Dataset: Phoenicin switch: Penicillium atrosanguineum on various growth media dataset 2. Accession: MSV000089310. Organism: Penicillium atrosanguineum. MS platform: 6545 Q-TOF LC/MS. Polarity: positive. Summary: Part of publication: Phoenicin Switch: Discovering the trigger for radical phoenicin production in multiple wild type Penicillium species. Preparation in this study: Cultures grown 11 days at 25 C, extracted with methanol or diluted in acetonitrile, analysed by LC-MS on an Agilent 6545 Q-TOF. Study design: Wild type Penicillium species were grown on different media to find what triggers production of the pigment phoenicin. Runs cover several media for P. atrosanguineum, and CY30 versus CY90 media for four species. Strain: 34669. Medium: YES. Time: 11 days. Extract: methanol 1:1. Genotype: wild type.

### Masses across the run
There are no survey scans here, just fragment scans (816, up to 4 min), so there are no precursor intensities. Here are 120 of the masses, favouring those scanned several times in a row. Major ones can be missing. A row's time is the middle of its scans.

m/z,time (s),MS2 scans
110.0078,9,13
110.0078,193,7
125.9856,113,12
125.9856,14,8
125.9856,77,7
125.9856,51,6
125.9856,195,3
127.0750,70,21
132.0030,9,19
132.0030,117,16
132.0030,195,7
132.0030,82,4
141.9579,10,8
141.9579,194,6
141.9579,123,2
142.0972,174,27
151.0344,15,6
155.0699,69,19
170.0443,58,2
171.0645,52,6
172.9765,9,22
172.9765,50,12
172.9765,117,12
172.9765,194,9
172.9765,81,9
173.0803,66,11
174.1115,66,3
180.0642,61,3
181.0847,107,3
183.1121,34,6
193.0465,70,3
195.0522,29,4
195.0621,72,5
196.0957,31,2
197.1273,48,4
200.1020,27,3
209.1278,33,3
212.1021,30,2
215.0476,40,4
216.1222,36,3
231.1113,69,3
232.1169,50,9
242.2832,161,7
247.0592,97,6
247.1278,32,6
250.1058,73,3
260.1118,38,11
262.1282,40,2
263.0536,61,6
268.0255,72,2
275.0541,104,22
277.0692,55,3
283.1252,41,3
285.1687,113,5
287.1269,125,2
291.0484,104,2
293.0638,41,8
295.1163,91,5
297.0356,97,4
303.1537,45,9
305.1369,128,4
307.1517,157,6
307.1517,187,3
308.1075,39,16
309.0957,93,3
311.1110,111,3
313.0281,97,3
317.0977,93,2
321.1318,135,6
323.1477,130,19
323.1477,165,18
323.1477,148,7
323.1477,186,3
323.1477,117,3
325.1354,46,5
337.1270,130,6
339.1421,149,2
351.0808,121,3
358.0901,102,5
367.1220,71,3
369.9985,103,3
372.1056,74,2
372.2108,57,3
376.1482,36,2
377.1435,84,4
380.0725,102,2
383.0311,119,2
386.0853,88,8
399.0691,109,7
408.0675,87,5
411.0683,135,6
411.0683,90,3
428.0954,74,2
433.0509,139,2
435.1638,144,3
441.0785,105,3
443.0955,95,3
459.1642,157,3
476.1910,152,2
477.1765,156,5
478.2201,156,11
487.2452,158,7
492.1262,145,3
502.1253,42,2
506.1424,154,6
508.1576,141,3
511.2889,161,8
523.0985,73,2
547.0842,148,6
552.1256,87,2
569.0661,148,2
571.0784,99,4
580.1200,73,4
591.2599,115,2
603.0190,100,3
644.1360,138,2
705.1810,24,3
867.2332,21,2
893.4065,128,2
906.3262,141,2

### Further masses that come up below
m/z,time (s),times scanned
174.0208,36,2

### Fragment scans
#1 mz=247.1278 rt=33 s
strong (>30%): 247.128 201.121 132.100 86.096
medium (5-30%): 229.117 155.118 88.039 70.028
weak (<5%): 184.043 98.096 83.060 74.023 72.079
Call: Likely formula C10H18N2O5 ([M+H]+, ion C10H19N2O5+).
Peak formulas, by exact mass:
247.128: C10H19N2O5+ (precursor)
229.117: C10H17N2O4+ loss of H2O
201.121: C9H17N2O3+ loss of CH2O2
155.118: C8H15N2O+ loss of C2H4O4
132.100: C6H14NO2+
88.039: C3H6NO2+
86.096: C5H12N+
74.023: C2H4NO2+
70.028: C3H4NO+
Ranked candidates for C10H18N2O5 [M+H]+:
beta-Aspartylleucine, CC(C)CC(NC(=O)CC(N)C(=O)O)C(=O)O 0.43
Asp-Ile, CCC(C)C(NC(=O)C(N)CC(=O)O)C(=O)O 0.03
none of these 0.54

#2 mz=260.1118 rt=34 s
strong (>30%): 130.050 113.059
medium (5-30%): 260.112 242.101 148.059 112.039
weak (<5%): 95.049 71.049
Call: Likely formula C11H17NO6 ([M+H]+, ion C11H18NO6+).
Peak formulas, by exact mass:
260.112: C11H18NO6+ (precursor)
242.101: C11H16NO5+ loss of H2O
148.059: C5H10NO4+
130.050: C5H8NO3+
113.059: C6H9O2+
112.039: C5H6NO2+

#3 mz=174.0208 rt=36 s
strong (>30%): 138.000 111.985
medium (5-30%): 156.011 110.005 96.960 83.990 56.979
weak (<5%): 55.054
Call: Likely 2-(1-hydroxyethyl)-1,3-thiazole-4-carboxylic acid, CC(O)c1nc(C(=O)O)cs1 (C6H7NO3S, [M+H]+). Likely class: Azoles.
Peak formulas, by exact mass:
156.011: C6H6NO2S+ loss of H2O
138.000: C6H4NOS+ loss of 2 H2O
111.985: C4H2NOS+ loss of C2H6O2
110.005: C5H4NS+ loss of CH2O2 + H2O
83.990: C3H2NS+ loss of C3H6O3
56.979: C2HS+
Ranked candidates for C6H7NO3S [M+H]+:
2-(1-hydroxyethyl)-1,3-thiazole-4-carboxylic acid, CC(O)c1nc(C(=O)O)cs1 0.76
none of these 0.24

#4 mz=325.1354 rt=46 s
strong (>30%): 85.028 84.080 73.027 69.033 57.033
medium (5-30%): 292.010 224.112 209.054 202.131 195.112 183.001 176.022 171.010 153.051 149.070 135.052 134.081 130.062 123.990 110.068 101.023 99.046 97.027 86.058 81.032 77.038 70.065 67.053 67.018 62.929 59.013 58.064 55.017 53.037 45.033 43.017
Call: Likely CC(=O)NC(CCCN(O)C(=O)C=C(C)CCO)C(=O)O (C13H22N2O6, [M+Na]+). A better scan would help confirm this.
Peak formulas, by exact mass:
224.112: C8H18NO6+
209.054: C7H10N2NaO4+
183.001: C4H4N2NaO5+
135.052: C5H8N2NaO+
134.081: C5H12NO3+
130.062: C7H9NNa+
101.023: C4H5O3+
86.058: C4H8NO+
84.080: C5H10N+
77.038: C6H5+
73.027: C3H5O2+
70.065: C4H8N+
69.033: C4H5O+
67.018: C4H3O+
59.013: C2H3O2+
58.064: C3H8N+
57.033: C3H5O+
45.033: C2H5O+
43.017: C2H3O+
Ranked candidates for C13H22N2O6 [M+Na]+:
CC(=O)NC(CCCN(O)C(=O)C=C(C)CCO)C(=O)O 0.70
none of these 0.30

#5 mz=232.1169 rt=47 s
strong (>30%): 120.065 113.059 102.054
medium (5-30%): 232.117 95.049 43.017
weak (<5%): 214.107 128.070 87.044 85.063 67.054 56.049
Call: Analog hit: hexanoylhomoserine | CCCCCC(=O)NC(CCO)C(=O)O | [M+H]+ | delta +13.9793 | +O -H2. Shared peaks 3, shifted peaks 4. That gives C10H17NO5 ([M+H]+). Suggests CH2 oxidized to a carbonyl. The scaffold is a hypothesis.
Peak formulas, by exact mass:
232.117: C10H18NO5+ (precursor)
214.107: C10H16NO4+ loss of H2O
120.065: C4H10NO3+
113.059: C6H9O2+
102.054: C4H8NO2+
85.063: C5H9O+
56.049: C3H6N+

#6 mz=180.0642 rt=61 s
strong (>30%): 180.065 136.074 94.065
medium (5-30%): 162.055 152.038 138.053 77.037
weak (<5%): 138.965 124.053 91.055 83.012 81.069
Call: Level 2: 4-Acetamidobenzoic acid | C9H9NO3 | [M+H]+ | CC(=O)Nc1ccc(C(=O)O)cc1.
Peak formulas, by exact mass:
180.065: C9H10NO3+ (precursor)
162.055: C9H8NO2+ loss of H2O
138.053: C7H8NO2+ loss of C2H2O
136.074: C8H10NO+ loss of CO2
94.065: C6H8N+ loss of C3H2O3
77.037: C6H5+ phenyl

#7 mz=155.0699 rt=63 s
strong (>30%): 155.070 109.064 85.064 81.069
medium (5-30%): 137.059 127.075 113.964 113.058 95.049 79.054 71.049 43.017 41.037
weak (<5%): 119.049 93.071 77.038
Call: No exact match. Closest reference: 4-hydroxyphenylacetic acid, O=C(O)Cc1ccc(O)cc1 ([M+H]+ 153.0546), shifted by +2.0157 (+H2). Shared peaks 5, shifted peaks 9. That gives C8H10O3 ([M+H]+). The formula is firmer than the structure.
Peak formulas, by exact mass:
155.070: C8H11O3+ (precursor)
127.075: C7H11O2+ loss of CO
113.058: C6H9O2+ loss of C2H2O
109.064: C7H9O+ loss of CH2O2
95.049: C6H7O+ loss of C2H4O2
93.071: C7H9+ loss of CH2O3
85.064: C5H9O+ loss of C3H2O2
81.069: C6H9+ loss of C2H2O3
79.054: C6H7+ loss of C2H4O3
77.038: C6H5+ loss of C2H6O3
71.049: C4H7O+ loss of C4H4O2
43.017: C2H3O+

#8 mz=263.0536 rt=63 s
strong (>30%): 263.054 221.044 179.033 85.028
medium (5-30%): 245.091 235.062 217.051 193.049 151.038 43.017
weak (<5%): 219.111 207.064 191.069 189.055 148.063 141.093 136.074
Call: Likely formula C13H10O6 ([M+H]+, ion C13H11O6+).
Peak formulas, by exact mass:
263.054: C13H11O6+ (precursor)
235.062: C12H11O5+ loss of CO
221.044: C11H9O5+ loss of C2H2O
217.051: C12H9O4+ loss of CH2O2
207.064: C11H11O4+ loss of C2O2
193.049: C10H9O4+ loss of C3H2O2
189.055: C11H9O3+ loss of C2H2O3
179.033: C9H7O4+ loss of C4H4O2
151.038: C8H7O3+
85.028: C4H5O2+
43.017: C2H3O+
Ranked candidates for C13H10O6 [M+H]+:
CC1=CC(=O)C(=Cc2c(O)cc(C)oc2=O)C(=O)O1 0.34
Erubescenschromone A, CC1=CC(=O)C2(COc3cc(O)c(O)cc3C2=O)O1 0.06
none of these 0.60

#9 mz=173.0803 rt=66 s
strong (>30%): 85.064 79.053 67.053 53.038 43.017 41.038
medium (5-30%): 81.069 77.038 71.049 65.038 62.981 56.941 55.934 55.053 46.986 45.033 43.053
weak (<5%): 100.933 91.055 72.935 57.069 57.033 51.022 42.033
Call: Likely formula C8H12O4 ([M+H]+, ion C8H13O4+).
Peak formulas, by exact mass:
91.055: C7H7+
85.064: C5H9O+ loss of C3H4O3
81.069: C6H9+ loss of C2H4O4
79.053: C6H7+ loss of C2H6O4
77.038: C6H5+
71.049: C4H7O+
67.053: C5H7+
65.038: C5H5+
57.069: C4H9+
55.053: C4H7+
53.038: C4H5+
51.022: C4H3+
45.033: C2H5O+
43.053: C3H7+
43.017: C2H3O+
41.038: C3H5+

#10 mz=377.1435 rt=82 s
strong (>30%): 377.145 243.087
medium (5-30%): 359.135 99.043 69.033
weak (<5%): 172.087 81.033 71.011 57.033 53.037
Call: Putatively Riboflavin (C17H20N4O6, [M+H]+): Cc1cc2nc3c(=O)[nH]c(=O)nc-3n(CC(O)C(O)C(O)CO)c2cc1C. (Organoheterocyclic compounds > Pteridines and derivatives).
Peak formulas, by exact mass:
377.145: C17H21N4O6+ (precursor)
359.135: C17H19N4O5+ loss of H2O
172.087: C10H10N3+
99.043: C5H7O2+
81.033: C5H5O+
71.011: C3H3O2+
69.033: C4H5O+
57.033: C3H5O+
53.037: C4H5+

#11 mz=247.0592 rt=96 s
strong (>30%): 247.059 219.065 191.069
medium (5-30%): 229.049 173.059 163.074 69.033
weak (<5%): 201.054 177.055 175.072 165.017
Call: Likely formula C13H10O5 ([M+H]+, ion C13H11O5+).
Peak formulas, by exact mass:
247.059: C13H11O5+ (precursor)
229.049: C13H9O4+ loss of H2O
219.065: C12H11O4+ loss of CO
191.069: C11H11O3+ loss of C2O2
173.059: C11H9O2+ loss of C2H2O3
163.074: C10H11O2+ loss of C3O3
69.033: C4H5O+
Ranked candidates for C13H10O5 [M+H]+:
6,7-dihydroxy-3,8-dimethylpyrano[4,3-b][1]benzofuran-1-one, Cc1cc2oc3c(O)c(O)c(C)cc3c2c(=O)o1 0.15
7,8-dihydroxy-3,9-dimethylpyrano[4,3-b][1]benzofuran-1-one, Cc1cc2oc3cc(O)c(O)c(C)c3c2c(=O)o1 0.06
8,9-dihydroxy-3,7-dimethylpyrano[4,3-b][1]benzofuran-1-one, Cc1cc2oc3cc(C)c(O)c(O)c3c2c(=O)o1 0.05
Citromycin, Cc1cc(=O)c2c(o1)-c1cc(O)c(O)cc1OC2 0.04
CC=Cc1cc2cc(C=O)c(O)c(O)c2c(=O)o1 (in silico) 0.04
none of these 0.66

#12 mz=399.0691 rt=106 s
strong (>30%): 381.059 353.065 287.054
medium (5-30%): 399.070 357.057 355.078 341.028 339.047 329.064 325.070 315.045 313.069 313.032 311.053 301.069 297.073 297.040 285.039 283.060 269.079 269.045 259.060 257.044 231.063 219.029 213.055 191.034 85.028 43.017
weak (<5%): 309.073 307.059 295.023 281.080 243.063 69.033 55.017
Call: Likely formula C20H14O9 ([M+H]+, ion C20H15O9+).
Peak formulas, by exact mass:
399.070: C20H15O9+ (precursor)
381.059: C20H13O8+ loss of H2O
357.057: C18H13O8+ loss of C2H2O
355.078: C19H15O7+ loss of CO2
353.065: C19H13O7+ loss of CH2O2
341.028: C17H9O8+ loss of C3H6O
339.047: C18H11O7+ loss of C2H4O2
329.064: C17H13O7+ loss of C3H2O2
325.070: C18H13O6+ loss of C2H2O3
315.045: C16H11O7+ loss of C4H4O2
313.069: C17H13O6+ loss of C3H2O3
313.032: C16H9O7+ loss of C4H6O2
311.053: C17H11O6+ loss of C3H4O3
301.069: C16H13O6+ loss of C4H2O3
297.073: C17H13O5+
297.040: C16H9O6+
287.054: C15H11O6+
285.039: C15H9O6+
283.060: C16H11O5+
281.080: C17H13O4+
269.079: C16H13O4+
269.045: C15H9O5+
259.060: C14H11O5+
257.044: C14H9O5+
243.063: C14H11O4+
231.063: C13H11O4+
219.029: C11H7O5+
213.055: C13H9O3+
191.034: C10H7O4+
85.028: C4H5O2+
69.033: C4H5O+
43.017: C2H3O+

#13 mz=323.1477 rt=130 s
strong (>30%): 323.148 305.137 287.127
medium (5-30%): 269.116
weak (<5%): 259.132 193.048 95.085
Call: Likely formula C17H22O6 ([M+H]+, ion C17H23O6+).
Peak formulas, by exact mass:
323.148: C17H23O6+ (precursor)
305.137: C17H21O5+ loss of H2O
287.127: C17H19O4+ loss of 2 H2O
269.116: C17H17O3+ loss of 3 H2O
193.048: C10H9O4+

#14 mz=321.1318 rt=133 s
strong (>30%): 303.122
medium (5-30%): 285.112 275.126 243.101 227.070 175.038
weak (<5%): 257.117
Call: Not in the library, but it fragments like Citrinin (CC1=c2c(C)c(O)c(C(=O)O)c(O)c2=COC1C) offset by +70.0419 = +C4H6O. (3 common, 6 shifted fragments) That gives C17H20O6 ([M+H]+). The link is tentative.
Peak formulas, by exact mass:
303.122: C17H19O5+ loss of H2O
285.112: C17H17O4+ loss of 2 H2O
275.126: C16H19O4+ loss of CH2O2
257.117: C16H17O3+ loss of CH2O2 + H2O
175.038: C10H7O3+

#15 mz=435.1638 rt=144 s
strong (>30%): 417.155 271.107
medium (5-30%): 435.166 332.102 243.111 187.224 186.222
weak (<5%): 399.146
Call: Neutral formula C23H22N4O5 ([M+H]+); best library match Tryptoquivaline Q, SMILES CC1(C)NC2N(C1=O)c1ccccc1C2(O)CC(C(=O)O)n1cnc2ccccc2c1=O.
Peak formulas, by exact mass:
435.166: C23H23N4O5+ (precursor)
417.155: C23H21N4O4+ loss of H2O
399.146: C23H19N4O3+ loss of 2 H2O
332.102: C19H14N3O3+
271.107: C15H15N2O3+
243.111: C14H15N2O2+

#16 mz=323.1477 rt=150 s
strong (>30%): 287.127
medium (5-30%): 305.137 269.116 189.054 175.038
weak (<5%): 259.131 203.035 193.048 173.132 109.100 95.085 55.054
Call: Likely formula C17H22O6 ([M+H]+, ion C17H23O6+).
Peak formulas, by exact mass:
305.137: C17H21O5+ loss of H2O
287.127: C17H19O4+ loss of 2 H2O
269.116: C17H17O3+ loss of 3 H2O
259.131: C16H19O3+ loss of CH2O2 + H2O
189.054: C11H9O3+
175.038: C10H7O3+

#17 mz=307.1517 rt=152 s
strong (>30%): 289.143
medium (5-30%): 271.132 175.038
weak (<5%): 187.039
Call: Likely formula C17H22O5 ([M+H]+, ion C17H23O5+).
Peak formulas, by exact mass:
289.143: C17H21O4+ loss of H2O
271.132: C17H19O3+ loss of 2 H2O
175.038: C10H7O3+

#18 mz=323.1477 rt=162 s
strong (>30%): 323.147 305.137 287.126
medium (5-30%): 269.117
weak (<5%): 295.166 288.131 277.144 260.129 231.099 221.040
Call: Likely formula C17H22O6 ([M+H]+, ion C17H23O6+).
Peak formulas, by exact mass:
323.147: C17H23O6+ (precursor)
305.137: C17H21O5+ loss of H2O
287.126: C17H19O4+ loss of 2 H2O
277.144: C16H21O4+ loss of CH2O2
269.117: C17H17O3+ loss of 3 H2O
231.099: C14H15O3+ loss of C3H8O3

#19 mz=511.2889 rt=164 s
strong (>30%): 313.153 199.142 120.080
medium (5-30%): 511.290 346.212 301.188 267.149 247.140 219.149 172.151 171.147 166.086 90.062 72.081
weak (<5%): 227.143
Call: Likely formula C28H38N4O5 ([M+H]+, ion C28H39N4O5+). Likely class: Polypeptides.
Peak formulas, by exact mass:
511.290: C28H39N4O5+ (precursor)
267.149: C17H19N2O+
247.140: C9H19N4O4+
219.149: C13H19N2O+
199.142: C10H19N2O2+
171.147: C9H19N2O+
166.086: C9H12NO2+
120.080: C8H10N+
72.081: C4H10N+
Ranked candidates for C28H38N4O5 [M+H]+:
CC(C)C(N)C(=O)NC(C(=O)NC(Cc1ccccc1)C(=O)NC(Cc1ccccc1)C(=O)O)C(C)C (in silico) 0.20
Bilaid A, CC(C)C(NC(=O)C(N)Cc1ccccc1)C(=O)NC(C(=O)NC(Cc1ccccc1)C(=O)O)C(C)C 0.03
none of these 0.77

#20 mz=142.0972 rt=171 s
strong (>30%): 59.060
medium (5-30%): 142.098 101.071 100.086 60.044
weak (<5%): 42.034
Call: Likely formula C6H11N3O ([M+H]+, ion C6H12N3O+). Likely class: Carboxylic acids and derivatives.
Peak formulas, by exact mass:
142.098: C6H12N3O+ (precursor)
101.071: C4H9N2O+ loss of C2H3N
100.086: C4H10N3+ loss of C2H2O
60.044: C2H6NO+ loss of C4H6N2
59.060: C2H7N2+ loss of C4H5NO
42.034: C2H4N+

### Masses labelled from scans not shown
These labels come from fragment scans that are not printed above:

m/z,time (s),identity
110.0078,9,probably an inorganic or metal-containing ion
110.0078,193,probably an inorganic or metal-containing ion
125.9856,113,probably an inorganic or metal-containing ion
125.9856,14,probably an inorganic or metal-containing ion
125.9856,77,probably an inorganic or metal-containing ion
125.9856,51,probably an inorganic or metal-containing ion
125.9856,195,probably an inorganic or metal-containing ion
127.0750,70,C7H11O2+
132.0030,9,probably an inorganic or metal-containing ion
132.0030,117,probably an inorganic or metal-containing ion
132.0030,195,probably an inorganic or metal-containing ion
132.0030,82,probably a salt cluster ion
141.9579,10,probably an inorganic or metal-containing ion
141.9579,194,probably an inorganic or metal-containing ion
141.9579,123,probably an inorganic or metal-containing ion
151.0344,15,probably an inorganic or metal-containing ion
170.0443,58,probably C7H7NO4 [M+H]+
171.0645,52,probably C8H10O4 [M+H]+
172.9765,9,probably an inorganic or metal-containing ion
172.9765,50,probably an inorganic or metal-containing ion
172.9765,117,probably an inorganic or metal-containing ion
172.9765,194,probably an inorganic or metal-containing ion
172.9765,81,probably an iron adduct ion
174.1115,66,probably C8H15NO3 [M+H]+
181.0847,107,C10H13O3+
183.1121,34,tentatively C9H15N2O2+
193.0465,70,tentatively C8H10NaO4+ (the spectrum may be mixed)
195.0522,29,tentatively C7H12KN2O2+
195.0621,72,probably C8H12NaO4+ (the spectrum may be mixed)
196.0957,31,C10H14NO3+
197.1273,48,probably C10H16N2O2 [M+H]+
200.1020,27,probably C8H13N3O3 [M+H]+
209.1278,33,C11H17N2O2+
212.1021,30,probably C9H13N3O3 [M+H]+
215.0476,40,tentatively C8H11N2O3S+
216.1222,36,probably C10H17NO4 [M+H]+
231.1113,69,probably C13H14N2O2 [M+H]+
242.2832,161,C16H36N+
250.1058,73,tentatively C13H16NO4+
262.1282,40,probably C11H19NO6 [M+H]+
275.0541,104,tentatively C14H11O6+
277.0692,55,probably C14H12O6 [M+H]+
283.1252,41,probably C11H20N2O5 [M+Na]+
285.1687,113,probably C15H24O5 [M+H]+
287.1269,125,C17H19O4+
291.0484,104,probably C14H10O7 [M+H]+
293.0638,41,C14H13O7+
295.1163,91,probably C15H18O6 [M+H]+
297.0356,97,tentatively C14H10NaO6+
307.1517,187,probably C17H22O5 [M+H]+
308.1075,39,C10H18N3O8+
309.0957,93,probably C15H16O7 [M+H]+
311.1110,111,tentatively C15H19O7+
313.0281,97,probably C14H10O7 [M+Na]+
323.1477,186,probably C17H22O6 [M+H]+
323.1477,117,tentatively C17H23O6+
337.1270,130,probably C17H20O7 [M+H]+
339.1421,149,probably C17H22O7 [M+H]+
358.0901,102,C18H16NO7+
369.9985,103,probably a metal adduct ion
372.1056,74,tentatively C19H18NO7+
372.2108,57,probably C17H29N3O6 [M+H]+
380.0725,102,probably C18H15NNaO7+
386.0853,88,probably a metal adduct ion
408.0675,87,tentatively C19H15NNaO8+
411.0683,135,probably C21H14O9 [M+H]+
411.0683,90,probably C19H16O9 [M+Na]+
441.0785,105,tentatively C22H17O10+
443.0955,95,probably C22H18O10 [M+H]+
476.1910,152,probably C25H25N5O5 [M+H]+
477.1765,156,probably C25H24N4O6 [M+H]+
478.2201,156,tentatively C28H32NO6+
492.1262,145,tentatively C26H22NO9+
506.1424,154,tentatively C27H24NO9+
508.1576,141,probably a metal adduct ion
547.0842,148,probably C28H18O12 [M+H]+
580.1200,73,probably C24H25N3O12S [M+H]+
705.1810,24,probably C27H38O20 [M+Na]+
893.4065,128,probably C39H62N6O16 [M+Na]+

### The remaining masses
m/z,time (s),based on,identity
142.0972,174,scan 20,probably C6H11N3O [M+H]+
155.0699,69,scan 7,probably C8H10O3 [M+H]+
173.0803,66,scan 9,probably C8H12O4 [M+H]+
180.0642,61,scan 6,"putatively 4-Acetamidobenzoic acid, C9H9NO3 [M+H]+"
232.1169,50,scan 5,probably C10H17NO5 [M+H]+
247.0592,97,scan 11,probably C13H10O5 [M+H]+
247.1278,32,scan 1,probably C10H18N2O5 [M+H]+
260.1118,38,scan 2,probably C11H17NO6 [M+H]+
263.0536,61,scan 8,probably C13H10O6 [M+H]+
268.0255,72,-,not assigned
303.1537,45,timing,probably [M+H]+ of the molecule that gives 325.1354 (likely CC(=O)NC(CCCN(O)C(=O)C=C(C)CCO)C(=O)O)
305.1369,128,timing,probably [M+H-H2O]+ of the molecule that gives 323.1477 (C17H22O6)
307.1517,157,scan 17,probably C17H22O5 [M+H]+
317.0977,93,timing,probably [M+Na]+ of the molecule that gives 295.1163 (C15H18O6)
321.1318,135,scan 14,probably C17H20O6 [M+H]+
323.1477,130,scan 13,probably C17H22O6 [M+H]+
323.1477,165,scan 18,probably C17H22O6 [M+H]+
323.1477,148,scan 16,probably C17H22O6 [M+H]+
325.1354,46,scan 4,"likely CC(=O)NC(CCCN(O)C(=O)C=C(C)CCO)C(=O)O, C13H22N2O6 [M+Na]+"
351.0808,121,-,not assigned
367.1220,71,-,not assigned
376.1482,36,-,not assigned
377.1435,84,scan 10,"putatively Riboflavin, C17H20N4O6 [M+H]+"
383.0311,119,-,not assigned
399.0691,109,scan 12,probably C20H14O9 [M+H]+
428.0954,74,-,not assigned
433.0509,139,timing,probably [M+Na]+ of the molecule that gives 411.0683 (C21H14O9)
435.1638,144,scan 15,"putatively Tryptoquivaline Q, C23H22N4O5 [M+H]+"
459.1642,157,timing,probably [M+H-H2O]+ of the molecule that gives 477.1765 (C25H24N4O6)
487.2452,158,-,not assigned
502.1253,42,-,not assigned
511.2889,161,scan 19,probably C28H38N4O5 [M+H]+
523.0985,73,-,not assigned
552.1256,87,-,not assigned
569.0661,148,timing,probably [M+Na]+ of the molecule that gives 547.0842 (C28H18O12)
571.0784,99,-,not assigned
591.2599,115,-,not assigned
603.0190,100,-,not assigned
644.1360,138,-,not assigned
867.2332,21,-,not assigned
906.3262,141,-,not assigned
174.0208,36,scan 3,"likely 2-(1-hydroxyethyl)-1,3-thiazole-4-carboxylic acid, C6H7NO3S [M+H]+"

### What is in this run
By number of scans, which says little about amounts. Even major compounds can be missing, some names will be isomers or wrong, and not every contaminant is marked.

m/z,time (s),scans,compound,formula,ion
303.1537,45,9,likely CC(=O)NC(CCCN(O)C(=O)C=C(C)CCO)C(=O)O,C13H22N2O6,probably [M+H]+
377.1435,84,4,putatively Riboflavin,C17H20N4O6,[M+H]+
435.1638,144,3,putatively Tryptoquivaline Q,C23H22N4O5,[M+H]+
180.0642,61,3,putatively 4-Acetamidobenzoic acid,C9H9NO3,[M+H]+
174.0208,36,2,"likely 2-(1-hydroxyethyl)-1,3-thiazole-4-carboxylic acid",C6H7NO3S,[M+H]+